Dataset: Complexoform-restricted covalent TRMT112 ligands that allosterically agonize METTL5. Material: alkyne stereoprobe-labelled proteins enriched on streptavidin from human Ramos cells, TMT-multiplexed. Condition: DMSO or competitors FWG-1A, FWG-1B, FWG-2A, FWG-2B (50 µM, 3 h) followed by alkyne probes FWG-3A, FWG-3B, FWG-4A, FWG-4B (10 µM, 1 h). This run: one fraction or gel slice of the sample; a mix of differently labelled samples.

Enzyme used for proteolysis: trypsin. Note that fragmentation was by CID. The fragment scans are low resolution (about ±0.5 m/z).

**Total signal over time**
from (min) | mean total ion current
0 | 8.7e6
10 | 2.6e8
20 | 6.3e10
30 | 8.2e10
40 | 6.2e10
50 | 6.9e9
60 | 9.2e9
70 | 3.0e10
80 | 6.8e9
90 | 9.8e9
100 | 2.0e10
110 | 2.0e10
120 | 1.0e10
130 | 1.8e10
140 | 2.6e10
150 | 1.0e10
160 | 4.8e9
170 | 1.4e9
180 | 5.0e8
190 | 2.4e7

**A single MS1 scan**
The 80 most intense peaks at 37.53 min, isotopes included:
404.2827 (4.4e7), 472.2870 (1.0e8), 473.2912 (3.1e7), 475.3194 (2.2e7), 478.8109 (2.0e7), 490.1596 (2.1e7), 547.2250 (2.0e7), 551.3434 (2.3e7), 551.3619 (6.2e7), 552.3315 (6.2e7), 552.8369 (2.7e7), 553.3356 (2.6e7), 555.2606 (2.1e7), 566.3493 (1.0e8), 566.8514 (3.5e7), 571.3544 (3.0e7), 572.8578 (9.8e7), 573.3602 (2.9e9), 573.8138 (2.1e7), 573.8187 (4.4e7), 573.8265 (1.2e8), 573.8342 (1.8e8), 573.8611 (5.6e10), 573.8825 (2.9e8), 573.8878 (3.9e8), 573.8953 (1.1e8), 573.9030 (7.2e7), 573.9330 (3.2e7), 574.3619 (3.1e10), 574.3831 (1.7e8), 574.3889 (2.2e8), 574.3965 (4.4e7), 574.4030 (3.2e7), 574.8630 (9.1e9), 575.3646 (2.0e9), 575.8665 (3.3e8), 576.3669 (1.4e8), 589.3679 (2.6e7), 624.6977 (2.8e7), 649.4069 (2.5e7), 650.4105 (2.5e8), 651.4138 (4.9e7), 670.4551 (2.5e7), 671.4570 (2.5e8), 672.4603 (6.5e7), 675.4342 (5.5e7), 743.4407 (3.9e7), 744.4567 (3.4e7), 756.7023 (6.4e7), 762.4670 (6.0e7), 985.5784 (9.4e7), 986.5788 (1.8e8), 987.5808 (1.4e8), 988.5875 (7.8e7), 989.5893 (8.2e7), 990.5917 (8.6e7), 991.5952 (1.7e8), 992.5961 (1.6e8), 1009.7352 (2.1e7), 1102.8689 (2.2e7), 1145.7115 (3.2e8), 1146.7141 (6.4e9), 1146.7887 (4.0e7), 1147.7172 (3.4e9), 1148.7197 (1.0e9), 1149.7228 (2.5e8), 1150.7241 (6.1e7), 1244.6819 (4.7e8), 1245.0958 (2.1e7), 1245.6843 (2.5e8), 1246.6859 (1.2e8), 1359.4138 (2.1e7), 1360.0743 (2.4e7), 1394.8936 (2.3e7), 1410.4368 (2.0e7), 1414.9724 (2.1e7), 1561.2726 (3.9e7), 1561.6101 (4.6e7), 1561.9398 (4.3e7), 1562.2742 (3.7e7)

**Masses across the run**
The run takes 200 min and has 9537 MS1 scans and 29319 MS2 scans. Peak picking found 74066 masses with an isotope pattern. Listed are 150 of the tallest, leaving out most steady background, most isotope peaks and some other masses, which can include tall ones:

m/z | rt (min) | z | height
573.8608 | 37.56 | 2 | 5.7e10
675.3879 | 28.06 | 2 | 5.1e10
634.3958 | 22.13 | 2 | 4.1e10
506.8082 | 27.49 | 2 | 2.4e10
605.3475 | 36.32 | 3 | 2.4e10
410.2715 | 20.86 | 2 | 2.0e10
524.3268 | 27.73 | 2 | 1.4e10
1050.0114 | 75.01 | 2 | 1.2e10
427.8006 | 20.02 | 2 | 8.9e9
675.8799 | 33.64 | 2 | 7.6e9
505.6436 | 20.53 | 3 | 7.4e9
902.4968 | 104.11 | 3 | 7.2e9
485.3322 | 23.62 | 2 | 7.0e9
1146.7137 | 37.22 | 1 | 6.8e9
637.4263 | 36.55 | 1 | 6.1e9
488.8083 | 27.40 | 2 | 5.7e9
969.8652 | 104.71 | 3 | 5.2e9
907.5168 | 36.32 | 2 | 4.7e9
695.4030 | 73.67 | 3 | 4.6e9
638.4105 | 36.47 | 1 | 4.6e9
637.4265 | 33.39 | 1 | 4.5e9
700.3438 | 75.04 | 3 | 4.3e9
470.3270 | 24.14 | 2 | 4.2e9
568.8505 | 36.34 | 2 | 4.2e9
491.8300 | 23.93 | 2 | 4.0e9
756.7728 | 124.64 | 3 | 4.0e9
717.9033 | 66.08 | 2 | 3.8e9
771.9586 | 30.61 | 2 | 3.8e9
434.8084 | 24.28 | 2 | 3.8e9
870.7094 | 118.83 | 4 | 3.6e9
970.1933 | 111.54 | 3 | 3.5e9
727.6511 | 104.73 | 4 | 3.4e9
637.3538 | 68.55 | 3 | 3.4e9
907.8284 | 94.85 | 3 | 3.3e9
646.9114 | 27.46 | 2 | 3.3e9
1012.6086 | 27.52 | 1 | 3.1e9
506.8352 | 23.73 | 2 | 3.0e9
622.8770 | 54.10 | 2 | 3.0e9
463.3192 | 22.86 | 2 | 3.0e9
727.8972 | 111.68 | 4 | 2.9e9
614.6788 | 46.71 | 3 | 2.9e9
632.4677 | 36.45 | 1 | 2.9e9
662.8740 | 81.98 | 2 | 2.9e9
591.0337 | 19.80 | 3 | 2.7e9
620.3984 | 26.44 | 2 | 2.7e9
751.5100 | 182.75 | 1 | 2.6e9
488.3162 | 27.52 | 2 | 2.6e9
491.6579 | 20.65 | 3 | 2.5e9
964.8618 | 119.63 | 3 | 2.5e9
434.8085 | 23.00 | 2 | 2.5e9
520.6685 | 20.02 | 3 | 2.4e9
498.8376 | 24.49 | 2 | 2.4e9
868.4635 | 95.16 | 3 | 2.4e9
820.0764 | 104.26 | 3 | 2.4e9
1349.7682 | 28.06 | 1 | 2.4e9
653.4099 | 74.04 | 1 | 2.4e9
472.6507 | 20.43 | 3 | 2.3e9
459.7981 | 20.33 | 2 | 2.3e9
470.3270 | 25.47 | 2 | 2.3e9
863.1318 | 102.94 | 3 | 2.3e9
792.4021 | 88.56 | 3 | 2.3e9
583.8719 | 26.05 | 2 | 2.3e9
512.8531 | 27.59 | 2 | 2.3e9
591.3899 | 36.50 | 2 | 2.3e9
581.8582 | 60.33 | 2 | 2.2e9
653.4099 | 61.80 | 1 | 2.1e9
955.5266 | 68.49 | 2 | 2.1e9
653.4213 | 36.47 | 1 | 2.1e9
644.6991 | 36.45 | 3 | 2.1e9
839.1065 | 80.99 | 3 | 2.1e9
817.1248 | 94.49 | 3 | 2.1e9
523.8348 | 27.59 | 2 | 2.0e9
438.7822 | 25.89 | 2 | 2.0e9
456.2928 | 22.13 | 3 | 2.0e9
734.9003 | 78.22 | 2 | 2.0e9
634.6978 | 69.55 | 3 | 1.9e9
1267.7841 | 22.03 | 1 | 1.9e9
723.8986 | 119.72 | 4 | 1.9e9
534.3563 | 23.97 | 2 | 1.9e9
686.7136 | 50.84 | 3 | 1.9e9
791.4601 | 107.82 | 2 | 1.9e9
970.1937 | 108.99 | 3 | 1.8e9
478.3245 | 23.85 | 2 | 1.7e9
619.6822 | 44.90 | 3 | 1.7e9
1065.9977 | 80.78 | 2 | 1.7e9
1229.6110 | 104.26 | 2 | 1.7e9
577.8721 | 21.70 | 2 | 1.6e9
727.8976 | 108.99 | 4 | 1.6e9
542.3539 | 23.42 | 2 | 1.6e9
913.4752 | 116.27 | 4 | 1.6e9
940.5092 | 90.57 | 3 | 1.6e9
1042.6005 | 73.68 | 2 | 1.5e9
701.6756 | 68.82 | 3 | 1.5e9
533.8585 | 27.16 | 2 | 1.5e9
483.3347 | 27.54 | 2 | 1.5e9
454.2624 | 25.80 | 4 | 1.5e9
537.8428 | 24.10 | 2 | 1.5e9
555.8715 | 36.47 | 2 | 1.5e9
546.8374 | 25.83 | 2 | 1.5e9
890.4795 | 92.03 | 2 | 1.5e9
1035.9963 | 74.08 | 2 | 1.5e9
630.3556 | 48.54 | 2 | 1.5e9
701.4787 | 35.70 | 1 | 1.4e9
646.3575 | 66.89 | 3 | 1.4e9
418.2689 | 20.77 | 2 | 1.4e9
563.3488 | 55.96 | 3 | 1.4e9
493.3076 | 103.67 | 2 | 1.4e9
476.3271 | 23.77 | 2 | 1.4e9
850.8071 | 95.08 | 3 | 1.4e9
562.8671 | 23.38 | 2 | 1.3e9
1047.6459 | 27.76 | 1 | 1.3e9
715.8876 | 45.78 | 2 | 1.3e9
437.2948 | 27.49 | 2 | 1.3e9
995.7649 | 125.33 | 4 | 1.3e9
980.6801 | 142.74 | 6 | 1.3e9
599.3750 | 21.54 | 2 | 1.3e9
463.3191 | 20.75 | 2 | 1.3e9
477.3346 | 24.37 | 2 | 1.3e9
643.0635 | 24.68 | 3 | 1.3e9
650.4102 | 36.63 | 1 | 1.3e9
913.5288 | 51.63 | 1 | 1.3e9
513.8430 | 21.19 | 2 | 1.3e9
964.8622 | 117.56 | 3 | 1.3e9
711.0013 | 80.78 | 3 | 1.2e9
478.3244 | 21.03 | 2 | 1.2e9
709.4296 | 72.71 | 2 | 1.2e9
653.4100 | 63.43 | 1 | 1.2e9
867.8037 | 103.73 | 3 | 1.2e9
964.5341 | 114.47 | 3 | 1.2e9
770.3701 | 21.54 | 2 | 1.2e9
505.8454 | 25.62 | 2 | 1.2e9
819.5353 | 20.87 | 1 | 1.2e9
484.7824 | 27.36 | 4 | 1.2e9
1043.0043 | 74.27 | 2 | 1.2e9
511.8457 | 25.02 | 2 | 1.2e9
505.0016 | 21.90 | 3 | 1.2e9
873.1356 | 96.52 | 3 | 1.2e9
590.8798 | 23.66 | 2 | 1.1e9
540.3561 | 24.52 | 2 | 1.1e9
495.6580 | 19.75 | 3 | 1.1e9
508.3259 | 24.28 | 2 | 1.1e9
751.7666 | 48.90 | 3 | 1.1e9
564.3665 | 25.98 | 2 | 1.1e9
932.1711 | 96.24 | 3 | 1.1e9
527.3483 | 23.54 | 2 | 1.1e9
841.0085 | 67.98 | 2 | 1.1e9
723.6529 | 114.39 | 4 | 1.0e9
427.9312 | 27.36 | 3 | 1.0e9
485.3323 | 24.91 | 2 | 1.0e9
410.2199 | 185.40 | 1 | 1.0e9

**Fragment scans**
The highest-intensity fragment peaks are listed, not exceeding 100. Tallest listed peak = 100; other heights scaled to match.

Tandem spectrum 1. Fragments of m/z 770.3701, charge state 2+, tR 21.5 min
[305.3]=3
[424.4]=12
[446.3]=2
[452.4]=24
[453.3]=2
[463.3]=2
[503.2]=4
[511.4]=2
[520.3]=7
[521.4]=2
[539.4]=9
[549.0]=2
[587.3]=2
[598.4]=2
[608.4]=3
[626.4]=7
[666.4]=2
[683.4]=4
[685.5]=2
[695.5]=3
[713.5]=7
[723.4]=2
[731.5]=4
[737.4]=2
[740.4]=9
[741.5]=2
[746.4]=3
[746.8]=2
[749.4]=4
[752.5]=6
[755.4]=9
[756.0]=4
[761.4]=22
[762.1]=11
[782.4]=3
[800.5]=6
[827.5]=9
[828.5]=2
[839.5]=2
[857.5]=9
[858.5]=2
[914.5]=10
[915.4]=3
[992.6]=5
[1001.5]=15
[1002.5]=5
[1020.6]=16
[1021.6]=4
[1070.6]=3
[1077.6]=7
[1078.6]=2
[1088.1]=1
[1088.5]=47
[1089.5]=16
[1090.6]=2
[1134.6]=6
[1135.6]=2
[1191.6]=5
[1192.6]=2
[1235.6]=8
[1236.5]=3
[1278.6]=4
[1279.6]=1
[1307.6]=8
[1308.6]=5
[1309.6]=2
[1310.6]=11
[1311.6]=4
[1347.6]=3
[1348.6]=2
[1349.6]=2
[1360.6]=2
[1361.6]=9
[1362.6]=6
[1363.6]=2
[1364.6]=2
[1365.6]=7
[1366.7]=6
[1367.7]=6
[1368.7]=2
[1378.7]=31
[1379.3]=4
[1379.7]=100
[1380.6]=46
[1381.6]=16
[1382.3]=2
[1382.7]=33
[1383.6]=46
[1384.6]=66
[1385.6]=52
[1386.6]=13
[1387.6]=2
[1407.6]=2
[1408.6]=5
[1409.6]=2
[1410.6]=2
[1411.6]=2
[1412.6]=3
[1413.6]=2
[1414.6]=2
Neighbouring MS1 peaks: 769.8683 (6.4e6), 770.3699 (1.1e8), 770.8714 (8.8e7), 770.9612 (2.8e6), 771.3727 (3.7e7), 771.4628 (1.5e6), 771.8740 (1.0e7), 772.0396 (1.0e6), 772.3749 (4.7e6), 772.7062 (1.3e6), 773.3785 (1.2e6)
Possible identities: {"[TMTpro]-FSSSSGYGGGSSR": "almost certain"}
What each peak is:
424.4: a1
452.4: b1
453.3: b1 13C
463.3: y5
503.2: y6-NH3
520.3: y6
539.4: b2
608.4: b3-H2O
626.4: b3
683.4: y7
695.5: b4-H2O
713.5: b4
723.4: y8-NH3
740.4: y8
741.5: y8 13C
761.4: p-H2O^2
782.4: b5-H2O
800.5: b5
827.5: y9
828.5: y9 13C
839.5: b6-H2O
857.5: b6
858.5: b6 13C
914.5: y10
915.4: y10 13C
992.6: a7
1001.5: y11
1020.6: b7
1021.6: b7 13C
1070.6: y12-H2O
1077.6: b8
1078.6: b8 13C
1088.5: y12
1089.5: y12 13C
1134.6: b9
1135.6: b9 13C
1191.6: b10
1192.6: b10 13C
1278.6: b11
1279.6: b11 13C
1347.6: b12-H2O
1348.6: b12-H2O 13C
1365.6: b12
1366.7: b12 13C

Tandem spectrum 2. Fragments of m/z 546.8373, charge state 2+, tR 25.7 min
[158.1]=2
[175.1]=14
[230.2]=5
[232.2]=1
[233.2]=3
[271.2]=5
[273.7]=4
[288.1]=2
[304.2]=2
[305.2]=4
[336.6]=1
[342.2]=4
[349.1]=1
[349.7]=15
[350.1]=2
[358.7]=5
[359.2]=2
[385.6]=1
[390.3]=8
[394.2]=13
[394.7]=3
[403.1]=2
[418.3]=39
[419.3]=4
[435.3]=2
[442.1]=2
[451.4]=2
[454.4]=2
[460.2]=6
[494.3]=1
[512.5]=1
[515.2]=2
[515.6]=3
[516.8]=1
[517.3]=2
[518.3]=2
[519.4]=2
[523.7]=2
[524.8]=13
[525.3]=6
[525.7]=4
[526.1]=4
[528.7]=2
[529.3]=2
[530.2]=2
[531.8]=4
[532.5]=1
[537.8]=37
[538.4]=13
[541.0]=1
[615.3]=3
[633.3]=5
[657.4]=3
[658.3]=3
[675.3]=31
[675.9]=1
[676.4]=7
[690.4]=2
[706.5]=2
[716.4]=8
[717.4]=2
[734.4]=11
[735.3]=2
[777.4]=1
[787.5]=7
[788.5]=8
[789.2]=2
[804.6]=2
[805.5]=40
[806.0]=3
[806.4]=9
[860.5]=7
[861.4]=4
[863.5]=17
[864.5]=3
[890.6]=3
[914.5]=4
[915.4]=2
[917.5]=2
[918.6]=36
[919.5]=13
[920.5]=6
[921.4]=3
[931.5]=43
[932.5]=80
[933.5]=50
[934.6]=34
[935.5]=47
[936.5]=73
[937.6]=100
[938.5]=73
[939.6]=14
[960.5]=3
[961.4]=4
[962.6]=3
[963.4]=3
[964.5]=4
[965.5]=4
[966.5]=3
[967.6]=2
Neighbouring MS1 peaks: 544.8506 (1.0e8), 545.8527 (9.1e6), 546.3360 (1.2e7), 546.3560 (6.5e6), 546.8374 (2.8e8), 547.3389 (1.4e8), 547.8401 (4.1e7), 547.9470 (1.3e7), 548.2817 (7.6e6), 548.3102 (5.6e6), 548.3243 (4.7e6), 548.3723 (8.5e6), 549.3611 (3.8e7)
Possible identities: {"[TMTpro]-IQSTALR": "almost certain"}
What each peak is:
158.1: y1-NH3
175.1: y1
271.2: y2-NH3
342.2: y3-NH3
359.2: y3
390.3: a1
418.3: b1
419.3: b1 13C
460.2: y4
537.8: p-H2O^2
615.3: b3-H2O
633.3: b3
657.4: y6-H2O
658.3: y6-NH3
675.3: y6
716.4: b4-H2O
734.4: b4
735.3: b4 13C
787.5: b5-H2O
788.5: b5-NH3
805.5: b5
890.6: a6
918.6: b6
919.5: b6 13C

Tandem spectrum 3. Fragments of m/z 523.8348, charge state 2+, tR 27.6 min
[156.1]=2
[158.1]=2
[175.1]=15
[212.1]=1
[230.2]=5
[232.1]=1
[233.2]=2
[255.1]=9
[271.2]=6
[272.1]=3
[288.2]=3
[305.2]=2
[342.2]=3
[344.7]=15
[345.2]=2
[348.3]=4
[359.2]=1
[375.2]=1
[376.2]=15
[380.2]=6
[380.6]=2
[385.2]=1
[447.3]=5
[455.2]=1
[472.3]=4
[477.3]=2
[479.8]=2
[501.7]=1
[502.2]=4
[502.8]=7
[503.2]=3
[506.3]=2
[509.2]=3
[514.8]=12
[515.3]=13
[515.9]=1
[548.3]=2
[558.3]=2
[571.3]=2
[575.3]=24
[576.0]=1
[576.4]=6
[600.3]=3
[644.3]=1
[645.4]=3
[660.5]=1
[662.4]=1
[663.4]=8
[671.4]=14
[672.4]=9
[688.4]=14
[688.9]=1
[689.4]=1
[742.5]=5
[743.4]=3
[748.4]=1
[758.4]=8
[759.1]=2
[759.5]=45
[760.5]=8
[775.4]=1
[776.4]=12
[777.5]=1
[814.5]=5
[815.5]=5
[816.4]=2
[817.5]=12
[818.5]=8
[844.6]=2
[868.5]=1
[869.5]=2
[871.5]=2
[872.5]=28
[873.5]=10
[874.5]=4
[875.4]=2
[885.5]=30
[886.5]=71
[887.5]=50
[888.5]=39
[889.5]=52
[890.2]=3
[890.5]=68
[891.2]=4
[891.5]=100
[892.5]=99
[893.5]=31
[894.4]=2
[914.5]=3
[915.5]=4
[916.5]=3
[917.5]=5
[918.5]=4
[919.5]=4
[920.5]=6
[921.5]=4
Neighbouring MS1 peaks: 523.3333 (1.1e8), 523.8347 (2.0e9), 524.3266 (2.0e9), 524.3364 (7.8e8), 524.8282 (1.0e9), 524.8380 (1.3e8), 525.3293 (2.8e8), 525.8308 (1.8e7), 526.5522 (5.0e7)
Possible identities: {"[TMTpro]-AAQLAIR": "almost certain"}
What each peak is:
158.1: y1-NH3
175.1: y1
271.2: y2-NH3
288.2: y2
342.2: y3-NH3
348.3: a1
376.2: b1
447.3: b2
472.3: y4
514.8: p-H2O^2
575.3: b3
600.3: y5
671.4: y6
688.4: b4
742.5: b5-NH3
743.4: b5-NH3 13C
759.5: b5
760.5: b5 13C
844.6: a6
872.5: b6
873.5: b6 13C

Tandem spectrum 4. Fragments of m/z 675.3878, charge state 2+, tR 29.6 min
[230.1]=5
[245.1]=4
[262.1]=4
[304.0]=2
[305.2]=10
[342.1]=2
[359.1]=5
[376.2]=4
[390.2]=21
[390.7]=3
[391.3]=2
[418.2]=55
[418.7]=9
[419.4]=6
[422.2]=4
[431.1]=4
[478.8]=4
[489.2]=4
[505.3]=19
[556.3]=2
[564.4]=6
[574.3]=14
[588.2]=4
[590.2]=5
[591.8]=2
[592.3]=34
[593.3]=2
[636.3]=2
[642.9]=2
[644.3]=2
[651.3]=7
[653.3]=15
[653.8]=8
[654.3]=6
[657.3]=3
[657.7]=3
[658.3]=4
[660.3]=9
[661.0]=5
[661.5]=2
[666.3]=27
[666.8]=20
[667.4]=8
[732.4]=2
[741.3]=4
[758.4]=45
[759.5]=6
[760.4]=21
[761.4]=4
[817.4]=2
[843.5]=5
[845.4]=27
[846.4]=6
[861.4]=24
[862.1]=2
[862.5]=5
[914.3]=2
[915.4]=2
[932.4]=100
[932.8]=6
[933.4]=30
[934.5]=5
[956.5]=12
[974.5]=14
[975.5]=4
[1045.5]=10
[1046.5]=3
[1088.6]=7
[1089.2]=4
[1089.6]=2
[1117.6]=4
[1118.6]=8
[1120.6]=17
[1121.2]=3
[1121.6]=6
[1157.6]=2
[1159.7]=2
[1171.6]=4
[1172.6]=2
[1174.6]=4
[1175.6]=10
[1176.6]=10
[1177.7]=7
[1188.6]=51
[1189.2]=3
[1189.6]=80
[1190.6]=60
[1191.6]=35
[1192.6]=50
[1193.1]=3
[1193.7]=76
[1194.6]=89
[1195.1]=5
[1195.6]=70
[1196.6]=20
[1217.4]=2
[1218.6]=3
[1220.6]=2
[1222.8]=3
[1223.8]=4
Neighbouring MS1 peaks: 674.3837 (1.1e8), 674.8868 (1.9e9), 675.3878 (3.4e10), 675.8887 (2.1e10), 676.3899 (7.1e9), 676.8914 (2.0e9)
Possible identities: {"[TMTpro]-LSSPATLNSR": "almost certain"}
What each peak is:
245.1: y2-NH3
262.1: y2
359.1: y3-NH3
376.2: y3
390.2: a1
418.2: b1
489.2: y4
505.3: b2
564.4: a3
574.3: b3-H2O
590.2: y5
592.3: b3
593.3: b3 13C
644.3: y6-NH3
666.3: p-H2O^2
732.4: a5
741.3: y7-NH3
758.4: y7
759.5: y7 13C
760.4: b5
761.4: b5 13C
843.5: b6-H2O
845.4: y8
846.4: y8 13C
861.4: b6
914.3: y9-H2O
932.4: y9
956.5: b7-H2O
974.5: b7
975.5: b7 13C
1088.6: b8
1157.6: b9-H2O
1175.6: b9

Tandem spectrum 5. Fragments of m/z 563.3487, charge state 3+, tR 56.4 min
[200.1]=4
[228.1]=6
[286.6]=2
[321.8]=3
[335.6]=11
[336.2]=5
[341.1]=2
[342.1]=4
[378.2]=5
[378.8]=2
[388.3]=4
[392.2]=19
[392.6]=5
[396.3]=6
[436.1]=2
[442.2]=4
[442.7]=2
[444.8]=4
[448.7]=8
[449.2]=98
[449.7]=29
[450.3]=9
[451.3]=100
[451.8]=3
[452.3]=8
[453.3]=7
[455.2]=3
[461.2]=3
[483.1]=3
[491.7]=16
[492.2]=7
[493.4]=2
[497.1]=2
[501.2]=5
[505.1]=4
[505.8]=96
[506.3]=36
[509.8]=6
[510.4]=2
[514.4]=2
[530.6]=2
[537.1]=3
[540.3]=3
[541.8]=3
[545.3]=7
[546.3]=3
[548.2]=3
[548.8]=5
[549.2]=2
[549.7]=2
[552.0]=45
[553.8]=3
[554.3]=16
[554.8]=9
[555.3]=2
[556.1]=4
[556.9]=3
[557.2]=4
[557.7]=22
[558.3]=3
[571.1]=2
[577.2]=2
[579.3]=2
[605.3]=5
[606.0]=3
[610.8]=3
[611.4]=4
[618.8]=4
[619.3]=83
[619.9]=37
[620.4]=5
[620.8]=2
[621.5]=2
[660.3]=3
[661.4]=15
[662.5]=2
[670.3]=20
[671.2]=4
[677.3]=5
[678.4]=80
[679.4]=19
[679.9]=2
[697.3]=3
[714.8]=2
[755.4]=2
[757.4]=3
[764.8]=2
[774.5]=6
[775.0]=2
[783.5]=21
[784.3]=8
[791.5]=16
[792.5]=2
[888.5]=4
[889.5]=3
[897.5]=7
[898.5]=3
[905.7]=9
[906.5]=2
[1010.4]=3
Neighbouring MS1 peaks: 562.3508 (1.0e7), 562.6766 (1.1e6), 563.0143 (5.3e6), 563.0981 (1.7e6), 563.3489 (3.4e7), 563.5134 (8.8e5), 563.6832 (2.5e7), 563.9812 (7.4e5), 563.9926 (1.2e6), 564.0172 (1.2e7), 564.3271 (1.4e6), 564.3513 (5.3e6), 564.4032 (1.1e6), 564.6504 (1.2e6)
Possible identities: {"[TMTpro]-HEVININLK[TMTpro]": "almost certain"}
What each peak is:
335.6: b3^2
392.2: b4^2
396.3: y4^2
442.2: b1
449.2: b5^2
451.3: y1
505.8: b6^2
557.7: p-H2O^3
619.3: b8^2
661.4: y3-NH3
662.5: y3-NH3 13C
670.3: b3
671.2: b3 13C
678.4: y3
679.4: y3 13C
783.5: b4
784.3: b4 13C
791.5: y4
792.5: y4 13C
897.5: b5
898.5: b5 13C
905.7: y5
906.5: y5 13C

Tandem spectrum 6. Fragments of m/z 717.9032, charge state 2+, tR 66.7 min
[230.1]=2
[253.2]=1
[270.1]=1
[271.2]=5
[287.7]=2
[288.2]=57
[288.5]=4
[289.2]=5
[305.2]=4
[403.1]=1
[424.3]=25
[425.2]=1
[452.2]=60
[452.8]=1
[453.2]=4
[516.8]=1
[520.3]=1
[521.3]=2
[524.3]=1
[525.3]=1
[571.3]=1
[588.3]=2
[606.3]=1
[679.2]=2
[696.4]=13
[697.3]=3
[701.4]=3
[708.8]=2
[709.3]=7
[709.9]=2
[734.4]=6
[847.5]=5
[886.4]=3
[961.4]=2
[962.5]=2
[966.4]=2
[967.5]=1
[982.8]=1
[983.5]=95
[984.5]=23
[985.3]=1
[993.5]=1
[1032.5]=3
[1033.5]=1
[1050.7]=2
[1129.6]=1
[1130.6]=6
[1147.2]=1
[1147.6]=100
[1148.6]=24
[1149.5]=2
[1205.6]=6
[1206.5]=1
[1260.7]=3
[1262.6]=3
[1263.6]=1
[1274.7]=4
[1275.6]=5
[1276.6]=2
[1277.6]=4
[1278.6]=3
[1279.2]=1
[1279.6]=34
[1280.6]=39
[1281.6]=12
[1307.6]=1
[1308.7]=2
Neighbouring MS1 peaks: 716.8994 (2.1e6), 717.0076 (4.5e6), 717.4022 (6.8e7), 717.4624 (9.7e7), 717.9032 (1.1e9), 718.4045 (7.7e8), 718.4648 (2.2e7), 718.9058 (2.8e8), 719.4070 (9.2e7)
Possible identities: {"[TMTpro]-FPGQLNADLR": "almost certain"}
What each peak is:
271.2: y2-NH3
288.2: y2
424.3: a1
452.2: b1
521.3: a2
701.4: y6
708.8: p-H2O^2
734.4: b4
847.5: b5
886.4: y8
966.4: y9-NH3
967.5: y9-NH3 13C
983.5: y9
984.5: y9 13C
1032.5: b7
1033.5: b7 13C
1130.6: b8-NH3
1147.6: b8
1148.6: b8 13C
1260.7: b9

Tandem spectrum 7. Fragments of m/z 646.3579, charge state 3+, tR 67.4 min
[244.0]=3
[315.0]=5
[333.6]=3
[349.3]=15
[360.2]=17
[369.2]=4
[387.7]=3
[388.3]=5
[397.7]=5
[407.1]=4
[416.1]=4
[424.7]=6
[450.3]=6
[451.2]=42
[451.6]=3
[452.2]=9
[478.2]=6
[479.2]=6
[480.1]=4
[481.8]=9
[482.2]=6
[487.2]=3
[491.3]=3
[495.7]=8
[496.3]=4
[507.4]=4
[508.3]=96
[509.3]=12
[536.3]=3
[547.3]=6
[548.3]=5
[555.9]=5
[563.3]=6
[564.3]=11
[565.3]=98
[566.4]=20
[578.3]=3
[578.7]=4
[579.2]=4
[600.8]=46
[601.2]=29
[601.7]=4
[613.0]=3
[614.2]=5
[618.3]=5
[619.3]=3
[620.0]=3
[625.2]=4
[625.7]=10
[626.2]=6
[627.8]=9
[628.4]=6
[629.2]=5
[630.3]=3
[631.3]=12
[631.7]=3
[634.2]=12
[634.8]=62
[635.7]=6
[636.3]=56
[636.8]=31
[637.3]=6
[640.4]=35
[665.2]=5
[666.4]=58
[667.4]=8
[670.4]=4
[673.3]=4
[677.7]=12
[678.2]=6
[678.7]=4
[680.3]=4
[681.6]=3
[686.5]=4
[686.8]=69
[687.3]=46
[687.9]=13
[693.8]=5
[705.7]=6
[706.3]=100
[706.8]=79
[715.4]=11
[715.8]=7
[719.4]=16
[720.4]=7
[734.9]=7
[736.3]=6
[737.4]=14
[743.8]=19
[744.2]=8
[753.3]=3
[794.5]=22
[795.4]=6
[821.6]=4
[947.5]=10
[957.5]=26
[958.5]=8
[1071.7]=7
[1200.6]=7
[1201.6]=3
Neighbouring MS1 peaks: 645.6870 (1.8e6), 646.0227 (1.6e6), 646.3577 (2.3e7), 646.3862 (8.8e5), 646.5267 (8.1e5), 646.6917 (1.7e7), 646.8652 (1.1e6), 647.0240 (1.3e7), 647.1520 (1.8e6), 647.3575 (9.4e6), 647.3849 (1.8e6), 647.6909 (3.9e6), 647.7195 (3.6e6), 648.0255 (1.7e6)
Possible identities: {"[TMTpro]-INVYYNEATGGK[TMTpro]": "almost certain"}
What each peak is:
451.2: y1
481.8: y7-H2O^2
508.3: y2
509.3: y2 13C
547.3: y3-H2O
565.3: y3
566.4: y3 13C
600.8: b7^2
627.8: b8-H2O^2 or b8-NH3^2
631.3: b3
636.3: b8^2
640.4: p-H2O^3
666.4: y4
667.4: y4 13C
677.7: b9-H2O^2
686.8: b9^2
706.3: b10-H2O^2
715.4: b10^2
719.4: y5-H2O
737.4: y5
743.8: b11^2
794.5: b4
795.4: b4 13C
957.5: b5
958.5: b5 13C
1071.7: b6
1200.6: b7
1201.6: b7 13C

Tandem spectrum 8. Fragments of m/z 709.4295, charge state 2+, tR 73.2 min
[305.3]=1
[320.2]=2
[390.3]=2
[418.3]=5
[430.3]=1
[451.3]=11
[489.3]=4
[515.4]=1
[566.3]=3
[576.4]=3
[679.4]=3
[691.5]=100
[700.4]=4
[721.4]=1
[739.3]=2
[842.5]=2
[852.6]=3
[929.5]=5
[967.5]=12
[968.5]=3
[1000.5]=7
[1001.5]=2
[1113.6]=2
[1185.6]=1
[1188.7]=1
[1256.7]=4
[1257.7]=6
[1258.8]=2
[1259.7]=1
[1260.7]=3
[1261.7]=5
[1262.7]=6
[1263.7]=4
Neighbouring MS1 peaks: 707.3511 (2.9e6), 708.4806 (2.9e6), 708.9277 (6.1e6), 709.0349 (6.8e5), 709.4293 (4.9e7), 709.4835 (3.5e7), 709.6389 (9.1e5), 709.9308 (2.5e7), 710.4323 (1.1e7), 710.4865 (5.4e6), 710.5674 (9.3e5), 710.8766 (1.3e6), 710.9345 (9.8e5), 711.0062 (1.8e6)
Possible identities: {"[TMTpro]-LASYLDK[TMTpro]": "almost certain"}
What each peak is:
390.3: a1
418.3: b1
451.3: y1
489.3: b2
566.3: y2
576.4: b3
679.4: y3
700.4: p-H2O^2
721.4: b4-H2O
739.3: b4
842.5: y4
852.6: b5
929.5: y5
967.5: b6
968.5: b6 13C
1000.5: y6
1001.5: y6 13C

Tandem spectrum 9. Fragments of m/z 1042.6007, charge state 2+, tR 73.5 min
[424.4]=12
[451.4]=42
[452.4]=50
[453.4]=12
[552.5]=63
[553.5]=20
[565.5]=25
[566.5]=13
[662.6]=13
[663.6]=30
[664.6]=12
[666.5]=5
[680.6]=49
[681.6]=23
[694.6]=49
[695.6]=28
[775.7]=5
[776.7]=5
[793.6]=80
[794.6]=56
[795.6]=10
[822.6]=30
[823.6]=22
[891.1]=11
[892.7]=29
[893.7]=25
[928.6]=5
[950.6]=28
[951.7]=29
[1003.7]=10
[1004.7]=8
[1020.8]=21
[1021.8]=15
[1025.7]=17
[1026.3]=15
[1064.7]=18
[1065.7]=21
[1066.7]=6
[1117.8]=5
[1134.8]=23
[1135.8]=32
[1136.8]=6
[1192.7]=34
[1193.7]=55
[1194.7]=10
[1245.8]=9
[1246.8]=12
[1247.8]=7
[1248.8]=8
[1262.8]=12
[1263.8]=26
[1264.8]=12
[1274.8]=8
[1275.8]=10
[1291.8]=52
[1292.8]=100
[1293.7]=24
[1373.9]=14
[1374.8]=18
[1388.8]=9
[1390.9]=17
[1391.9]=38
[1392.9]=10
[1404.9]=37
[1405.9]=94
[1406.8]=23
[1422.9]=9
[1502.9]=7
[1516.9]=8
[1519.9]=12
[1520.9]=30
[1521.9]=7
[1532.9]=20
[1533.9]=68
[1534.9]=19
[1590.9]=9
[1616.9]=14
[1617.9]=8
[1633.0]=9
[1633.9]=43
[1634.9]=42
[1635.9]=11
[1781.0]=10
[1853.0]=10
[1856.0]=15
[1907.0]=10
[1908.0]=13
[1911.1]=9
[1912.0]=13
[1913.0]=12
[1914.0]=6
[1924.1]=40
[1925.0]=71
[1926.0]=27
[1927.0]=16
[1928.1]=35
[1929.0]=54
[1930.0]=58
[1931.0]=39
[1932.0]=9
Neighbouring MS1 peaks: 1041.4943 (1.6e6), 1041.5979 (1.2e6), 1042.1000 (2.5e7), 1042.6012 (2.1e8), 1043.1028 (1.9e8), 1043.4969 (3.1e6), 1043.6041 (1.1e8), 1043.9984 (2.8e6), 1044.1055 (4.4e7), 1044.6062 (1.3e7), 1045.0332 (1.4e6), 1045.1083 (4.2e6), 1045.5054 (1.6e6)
Possible identities: {"[TMTpro]-FLEQQNQVLQTK[TMTpro]": "almost certain"}
What each peak is:
424.4: a1
451.4: y1
452.4: b1
453.4: b1 13C
552.5: y2
553.5: y2 13C
565.5: b2
566.5: b2 13C
662.6: y3-H2O
663.6: y3-NH3
664.6: y3-NH3 13C
666.5: a3
680.6: y3
681.6: y3 13C
694.6: b3
695.6: b3 13C
775.7: y4-H2O
776.7: y4-NH3
793.6: y4
822.6: b4
892.7: y5
950.6: b5
1003.7: y6-NH3
1004.7: y6-NH3 13C
1020.8: y6
1021.8: y6 13C
1064.7: b6
1117.8: y7-NH3
1134.8: y7
1192.7: b7
1245.8: y8-NH3
1262.8: y8
1263.8: a8
1274.8: b8-NH3
1291.8: b8
1373.9: y9-NH3
1390.9: y9
1404.9: b9
1502.9: y10-NH3
1519.9: y10
1532.9: b10
1616.9: b11-NH3
1617.9: b11-NH3 13C
1633.0: y11
1633.9: b11
1634.9: b11 13C

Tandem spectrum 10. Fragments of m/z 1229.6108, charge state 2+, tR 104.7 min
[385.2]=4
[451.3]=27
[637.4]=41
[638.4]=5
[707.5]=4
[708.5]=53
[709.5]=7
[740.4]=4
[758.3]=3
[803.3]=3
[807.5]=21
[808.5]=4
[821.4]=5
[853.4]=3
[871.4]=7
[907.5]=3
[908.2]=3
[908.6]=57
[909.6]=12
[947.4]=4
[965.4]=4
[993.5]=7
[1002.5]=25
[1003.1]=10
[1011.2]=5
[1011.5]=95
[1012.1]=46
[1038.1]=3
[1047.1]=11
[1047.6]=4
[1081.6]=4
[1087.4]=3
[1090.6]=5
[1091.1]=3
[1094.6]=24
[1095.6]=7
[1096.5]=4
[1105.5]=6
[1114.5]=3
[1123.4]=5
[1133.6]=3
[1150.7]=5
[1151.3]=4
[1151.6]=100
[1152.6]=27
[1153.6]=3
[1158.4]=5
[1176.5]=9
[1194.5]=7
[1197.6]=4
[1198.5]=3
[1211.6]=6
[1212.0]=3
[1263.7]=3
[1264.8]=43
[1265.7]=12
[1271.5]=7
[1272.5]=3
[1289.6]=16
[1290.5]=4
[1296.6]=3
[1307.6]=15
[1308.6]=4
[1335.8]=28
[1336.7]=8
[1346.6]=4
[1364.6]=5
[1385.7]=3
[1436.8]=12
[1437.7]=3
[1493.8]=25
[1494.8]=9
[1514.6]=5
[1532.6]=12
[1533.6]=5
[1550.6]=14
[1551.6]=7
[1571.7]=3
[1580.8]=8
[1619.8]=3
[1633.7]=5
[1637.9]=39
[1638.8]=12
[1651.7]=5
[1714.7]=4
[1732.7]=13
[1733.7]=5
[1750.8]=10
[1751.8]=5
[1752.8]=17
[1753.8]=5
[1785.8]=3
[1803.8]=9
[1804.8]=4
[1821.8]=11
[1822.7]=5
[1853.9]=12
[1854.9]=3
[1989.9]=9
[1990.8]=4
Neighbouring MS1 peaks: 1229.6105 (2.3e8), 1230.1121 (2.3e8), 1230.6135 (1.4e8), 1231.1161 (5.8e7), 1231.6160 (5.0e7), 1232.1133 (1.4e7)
Possible identities: {"YDSAPATDGSGTALGWTVAWK[TMTpro]": "almost certain"}
What each peak is:
451.3: y1
637.4: y2
638.4: y2 13C
708.5: y3
709.5: y3 13C
803.3: b8-H2O
807.5: y4
808.5: y4 13C
821.4: b8
908.6: y5
909.6: y5 13C
947.4: b10-H2O
965.4: b10
1002.5: y17-H2O^2
1011.5: y17^2
1047.1: y18^2
1090.6: y19^2
1094.6: y6
1095.6: y6 13C
1105.5: b12-H2O
1123.4: b12
1133.6: y7-H2O
1151.6: y7
1152.6: y7 13C
1176.5: b13-H2O
1194.5: b13
1264.8: y8
1265.7: y8 13C
1289.6: b14-H2O
1290.5: b14-H2O 13C
1307.6: b14
1308.6: b14 13C
1335.8: y9
1346.6: b15-H2O
1364.6: b15
1436.8: y10
1437.7: y10 13C
1493.8: y11
1494.8: y11 13C
1532.6: b16-H2O
1533.6: b16-H2O 13C
1550.6: b16
1551.6: b16 13C
1580.8: y12
1619.8: y13-H2O
1633.7: b17-H2O
1637.9: y13
1638.8: y13 13C
1651.7: b17
1732.7: b18-H2O
1733.7: b18-H2O 13C
1750.8: b18
1751.8: b18 13C
1752.8: y14
1753.8: y14 13C
1803.8: b19-H2O
1804.8: b19-H2O 13C
1821.8: b19
1822.7: b19 13C
1853.9: y15
1854.9: y15 13C
1989.9: b20-H2O
1990.8: b20-H2O 13C

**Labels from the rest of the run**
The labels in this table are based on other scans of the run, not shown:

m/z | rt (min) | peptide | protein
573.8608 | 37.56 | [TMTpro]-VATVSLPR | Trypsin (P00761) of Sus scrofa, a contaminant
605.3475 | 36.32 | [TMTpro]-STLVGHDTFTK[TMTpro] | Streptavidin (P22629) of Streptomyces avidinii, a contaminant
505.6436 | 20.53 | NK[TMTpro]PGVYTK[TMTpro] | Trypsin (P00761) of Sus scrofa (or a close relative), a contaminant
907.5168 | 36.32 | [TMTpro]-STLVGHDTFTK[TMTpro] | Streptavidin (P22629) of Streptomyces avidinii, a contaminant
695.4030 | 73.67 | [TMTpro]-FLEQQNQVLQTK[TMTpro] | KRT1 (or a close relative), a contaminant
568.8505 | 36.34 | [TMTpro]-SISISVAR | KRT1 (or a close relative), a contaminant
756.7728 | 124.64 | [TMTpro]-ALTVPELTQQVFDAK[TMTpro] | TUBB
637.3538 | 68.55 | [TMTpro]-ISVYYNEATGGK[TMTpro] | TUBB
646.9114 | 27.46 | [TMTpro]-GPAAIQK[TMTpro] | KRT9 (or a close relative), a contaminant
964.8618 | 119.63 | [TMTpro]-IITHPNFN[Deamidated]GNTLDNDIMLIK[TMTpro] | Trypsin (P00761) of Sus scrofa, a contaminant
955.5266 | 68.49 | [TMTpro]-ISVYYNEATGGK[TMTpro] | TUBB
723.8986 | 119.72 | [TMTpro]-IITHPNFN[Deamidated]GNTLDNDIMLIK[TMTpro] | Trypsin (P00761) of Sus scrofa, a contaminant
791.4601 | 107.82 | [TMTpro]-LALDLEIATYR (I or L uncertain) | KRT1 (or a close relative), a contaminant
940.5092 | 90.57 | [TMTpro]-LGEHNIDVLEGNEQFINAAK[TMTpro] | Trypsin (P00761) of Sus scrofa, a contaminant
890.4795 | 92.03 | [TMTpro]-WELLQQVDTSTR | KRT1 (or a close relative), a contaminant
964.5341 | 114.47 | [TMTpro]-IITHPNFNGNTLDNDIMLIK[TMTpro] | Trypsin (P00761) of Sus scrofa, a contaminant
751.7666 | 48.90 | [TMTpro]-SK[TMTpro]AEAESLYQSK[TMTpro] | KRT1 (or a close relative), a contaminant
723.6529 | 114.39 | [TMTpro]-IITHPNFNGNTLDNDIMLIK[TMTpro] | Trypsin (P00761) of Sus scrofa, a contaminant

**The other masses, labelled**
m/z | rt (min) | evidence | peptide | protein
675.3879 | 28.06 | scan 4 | [TMTpro]-LSSPATLNSR | Trypsin (P00761) of Sus scrofa, a contaminant
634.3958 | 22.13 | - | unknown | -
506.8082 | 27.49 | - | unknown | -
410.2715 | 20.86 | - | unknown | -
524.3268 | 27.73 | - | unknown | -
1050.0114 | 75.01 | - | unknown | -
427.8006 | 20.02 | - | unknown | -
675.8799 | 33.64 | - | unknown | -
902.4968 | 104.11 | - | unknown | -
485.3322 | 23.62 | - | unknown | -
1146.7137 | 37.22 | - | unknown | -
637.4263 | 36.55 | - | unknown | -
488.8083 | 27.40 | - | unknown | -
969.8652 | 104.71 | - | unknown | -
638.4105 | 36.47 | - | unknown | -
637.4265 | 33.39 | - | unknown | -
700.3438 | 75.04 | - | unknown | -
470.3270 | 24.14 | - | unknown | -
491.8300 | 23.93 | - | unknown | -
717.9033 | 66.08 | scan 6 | [TMTpro]-FPGQLNADLR | TUBB (or a close relative)
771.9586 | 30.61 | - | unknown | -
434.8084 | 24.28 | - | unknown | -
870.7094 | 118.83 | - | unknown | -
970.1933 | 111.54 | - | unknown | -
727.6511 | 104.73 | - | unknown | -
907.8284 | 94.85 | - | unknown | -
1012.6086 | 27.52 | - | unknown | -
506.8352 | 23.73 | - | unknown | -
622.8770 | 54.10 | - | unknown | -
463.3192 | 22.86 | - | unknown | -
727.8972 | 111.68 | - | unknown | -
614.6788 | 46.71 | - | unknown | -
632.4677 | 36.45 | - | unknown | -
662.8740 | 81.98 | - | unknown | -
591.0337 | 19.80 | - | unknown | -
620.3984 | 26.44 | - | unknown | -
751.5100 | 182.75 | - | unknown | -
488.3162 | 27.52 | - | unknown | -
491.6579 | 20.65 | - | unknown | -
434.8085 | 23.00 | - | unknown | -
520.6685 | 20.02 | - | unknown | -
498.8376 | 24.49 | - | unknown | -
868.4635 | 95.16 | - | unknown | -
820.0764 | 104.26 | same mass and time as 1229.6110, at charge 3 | YDSAPATDGSGTALGWTVAWK[TMTpro] | Streptavidin (P22629) of Streptomyces avidinii, a contaminant
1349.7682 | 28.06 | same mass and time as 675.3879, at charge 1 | [TMTpro]-LSSPATLNSR | Trypsin (P00761) of Sus scrofa, a contaminant
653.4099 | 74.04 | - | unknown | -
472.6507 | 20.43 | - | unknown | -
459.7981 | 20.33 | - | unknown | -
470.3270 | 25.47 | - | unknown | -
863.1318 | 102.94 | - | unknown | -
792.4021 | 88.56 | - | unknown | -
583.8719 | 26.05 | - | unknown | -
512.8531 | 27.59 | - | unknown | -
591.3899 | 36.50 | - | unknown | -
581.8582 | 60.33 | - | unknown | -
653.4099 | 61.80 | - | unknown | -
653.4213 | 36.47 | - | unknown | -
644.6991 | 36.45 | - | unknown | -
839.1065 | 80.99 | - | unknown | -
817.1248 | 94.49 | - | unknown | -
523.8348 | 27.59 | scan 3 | [TMTpro]-AAQLAIR | RPL32
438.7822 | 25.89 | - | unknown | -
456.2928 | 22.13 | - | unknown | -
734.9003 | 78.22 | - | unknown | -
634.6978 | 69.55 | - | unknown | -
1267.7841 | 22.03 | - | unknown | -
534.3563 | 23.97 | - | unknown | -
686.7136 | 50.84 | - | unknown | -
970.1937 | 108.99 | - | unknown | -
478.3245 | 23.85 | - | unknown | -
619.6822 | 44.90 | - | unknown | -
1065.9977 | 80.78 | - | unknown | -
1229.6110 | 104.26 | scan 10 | YDSAPATDGSGTALGWTVAWK[TMTpro] | Streptavidin (P22629) of Streptomyces avidinii, a contaminant
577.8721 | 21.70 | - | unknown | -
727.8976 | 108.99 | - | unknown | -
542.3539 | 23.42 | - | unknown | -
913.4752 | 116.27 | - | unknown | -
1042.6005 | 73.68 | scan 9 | [TMTpro]-FLEQQNQVLQTK[TMTpro] | KRT1 (or a close relative), a contaminant
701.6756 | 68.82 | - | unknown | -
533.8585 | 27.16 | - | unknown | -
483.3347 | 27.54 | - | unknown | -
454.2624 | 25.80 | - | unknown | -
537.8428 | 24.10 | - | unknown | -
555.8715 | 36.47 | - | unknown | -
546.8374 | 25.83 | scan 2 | [TMTpro]-IQSTALR | ACACA
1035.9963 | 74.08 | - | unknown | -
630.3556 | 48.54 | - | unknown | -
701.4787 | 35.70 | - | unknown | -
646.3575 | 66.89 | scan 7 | [TMTpro]-INVYYNEATGGK[TMTpro] | TUBB4B
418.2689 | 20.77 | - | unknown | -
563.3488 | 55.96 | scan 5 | [TMTpro]-HEVININLK[TMTpro] | GSTO1
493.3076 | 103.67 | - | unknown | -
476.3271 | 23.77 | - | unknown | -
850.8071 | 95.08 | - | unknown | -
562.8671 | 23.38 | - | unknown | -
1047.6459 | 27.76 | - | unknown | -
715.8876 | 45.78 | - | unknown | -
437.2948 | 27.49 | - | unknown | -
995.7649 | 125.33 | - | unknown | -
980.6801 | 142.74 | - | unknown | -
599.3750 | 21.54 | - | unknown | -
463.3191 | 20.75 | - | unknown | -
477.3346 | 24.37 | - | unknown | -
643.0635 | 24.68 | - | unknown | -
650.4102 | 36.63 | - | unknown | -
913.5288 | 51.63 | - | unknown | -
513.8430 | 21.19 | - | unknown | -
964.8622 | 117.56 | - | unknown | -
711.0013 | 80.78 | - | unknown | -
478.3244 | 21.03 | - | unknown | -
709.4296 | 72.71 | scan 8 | [TMTpro]-LASYLDK[TMTpro] | KRT10 (or a close relative), a contaminant
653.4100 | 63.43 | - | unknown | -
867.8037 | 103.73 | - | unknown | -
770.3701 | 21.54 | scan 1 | [TMTpro]-FSSSSGYGGGSSR | KRT9 (or a close relative), a contaminant
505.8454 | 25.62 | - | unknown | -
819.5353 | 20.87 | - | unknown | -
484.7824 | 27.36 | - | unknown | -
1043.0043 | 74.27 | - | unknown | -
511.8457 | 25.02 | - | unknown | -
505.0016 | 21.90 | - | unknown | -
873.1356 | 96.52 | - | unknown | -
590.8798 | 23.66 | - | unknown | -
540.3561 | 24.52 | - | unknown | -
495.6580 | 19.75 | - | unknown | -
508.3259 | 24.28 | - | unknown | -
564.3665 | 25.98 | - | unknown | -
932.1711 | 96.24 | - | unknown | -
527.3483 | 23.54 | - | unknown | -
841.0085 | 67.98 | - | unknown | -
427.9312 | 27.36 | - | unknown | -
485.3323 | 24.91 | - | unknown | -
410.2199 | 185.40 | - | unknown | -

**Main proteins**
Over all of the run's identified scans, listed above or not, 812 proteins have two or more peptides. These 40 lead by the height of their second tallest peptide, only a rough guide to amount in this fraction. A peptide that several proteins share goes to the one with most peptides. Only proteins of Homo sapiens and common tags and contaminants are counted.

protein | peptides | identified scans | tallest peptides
Trypsin (P00761, Sus scrofa), a common contaminant | 17 | 265 | 5.7e10 5.1e10 7.4e9
Keratin, type II cytoskeletal 1 (KRT1, P04264), a common contaminant | 26 | 55 | 4.6e9 4.2e9 1.9e9
Tubulin beta chain (TUBB, P07437) | 26 | 85 | 4.0e9 3.8e9 3.4e9
Streptavidin (P22629, Streptomyces avidinii), a common contaminant | 11 | 82 | 4.7e9 1.7e9 8.5e8
Keratin, type I cytoskeletal 10 (KRT10, P13645), a common contaminant | 22 | 55 | 2.8e9 1.2e9 7.8e8
Keratin, type I cytoskeletal 9 (KRT9, P35527), a common contaminant | 20 | 35 | 3.3e9 1.2e9 3.3e8
Acetyl-CoA carboxylase 1 (ACACA, Q13085) | 64 | 142 | 1.5e9 9.3e8 8.5e8
Glutathione S-transferase omega-1 (GSTO1, P78417) | 9 | 14 | 1.4e9 7.2e8 9.2e7
Tubulin alpha-1B chain (TUBA1B, P68363) (or a close relative) | 18 | 43 | 8.3e8 6.6e8 3.5e8
Methylcrotonoyl-CoA carboxylase subunit alpha, mitochondrial (MCCC1, Q96RQ3) | 21 | 58 | 5.6e8 5.3e8 3.7e8
Histone H1.5 (H1-5, P16401) | 7 | 14 | 1.4e9 5.3e8 1.2e8
Fatty acid-binding protein 5 (FABP5, Q01469) | 11 | 31 | 6.5e8 4.7e8 1.3e8
Histone H4 (H4C1, P62805) | 6 | 17 | 4.0e9 4.7e8 3.1e8
Ubiquitin-ribosomal protein eL40 fusion protein (UBA52, P62987) (or a close relative) | 2 | 4 | 4.5e8 4.5e8
Coronin-1A (CORO1A, P31146) | 9 | 15 | 5.3e8 4.4e8 2.6e8
Actin, cytoplasmic 2 (ACTG1, P63261) (or a close relative) | 12 | 50 | 8.8e8 4.3e8 3.2e8
Proteasome subunit beta type-8 (PSMB8, P28062) | 11 | 22 | 7.2e8 4.3e8 3.6e8
Thioredoxin-related transmembrane protein 1 (TMX1, Q9H3N1) | 7 | 14 | 4.7e8 4.2e8 1.7e8
Cyclin-dependent kinase 9 (CDK9, P50750) | 6 | 11 | 6.4e8 4.2e8 9.4e7
Non-selective voltage-gated ion channel VDAC2 (VDAC2, P45880) | 11 | 24 | 9.7e8 4.0e8 2.0e8
Peroxiredoxin-1 (PRDX1, Q06830) | 6 | 14 | 6.9e8 3.5e8 2.0e8
Keratin, type II cytoskeletal 2 epidermal (KRT2, P35908), a common contaminant | 20 | 30 | 1.9e9 3.3e8 2.9e8
Delta-1-pyrroline-5-carboxylate synthase (ALDH18A1, P54886) | 8 | 12 | 3.6e8 3.2e8 1.6e8
Heterogeneous nuclear ribonucleoprotein U (HNRNPU, Q00839) | 8 | 11 | 5.3e8 2.8e8 8.3e7
Elongation factor 2 (EEF2, P13639) | 18 | 32 | 9.6e8 2.5e8 1.9e8
Protein disulfide-isomerase (P4HB, P07237) | 17 | 29 | 3.5e8 2.5e8 1.2e8
5'-nucleotidase domain-containing protein 1 (NT5DC1, Q5TFE4) | 14 | 28 | 2.9e8 2.5e8 1.9e8
Keratin, type I cytoskeletal 14 (KRT14, P02533), a common contaminant | 7 | 16 | 2.5e8 2.4e8 1.2e8
60 kDa heat shock protein, mitochondrial (HSPD1, P10809) | 13 | 20 | 3.5e8 2.2e8 8.4e7
D-3-phosphoglycerate dehydrogenase (PHGDH, O43175) | 13 | 28 | 2.8e8 2.0e8 1.1e8
Splicing factor 3B subunit 1 (SF3B1, O75533) | 14 | 21 | 2.2e8 2.0e8 1.3e8
Solute carrier family 25 member 3 (SLC25A3, Q00325) | 5 | 11 | 5.1e8 2.0e8 1.0e8
Serine hydroxymethyltransferase, mitochondrial (SHMT2, P34897) | 3 | 3 | 2.3e8 2.0e8 2.9e7
DNA-dependent protein kinase catalytic subunit (PRKDC, P78527) | 28 | 38 | 1.8e8 1.8e8 7.9e7
Deoxycytidine kinase (DCK, P27707) | 6 | 15 | 8.9e8 1.8e8 8.6e7
Poly(rC)-binding protein 1 (PCBP1, Q15365) | 5 | 13 | 7.4e8 1.8e8 9.8e7
Tubulin beta-4B chain (TUBB4B, P68371) | 4 | 12 | 1.4e9 1.8e8 3.2e7
6-phosphogluconolactonase (PGLS, O95336) | 6 | 9 | 1.7e8 1.7e8 2.5e7
Aldehyde dehydrogenase, mitochondrial (ALDH2, P05091) | 8 | 15 | 3.0e8 1.6e8 1.2e8
STE20/SPS1-related proline-alanine-rich protein kinase (STK39, Q9UEW8) | 7 | 7 | 4.2e8 1.6e8 2.6e7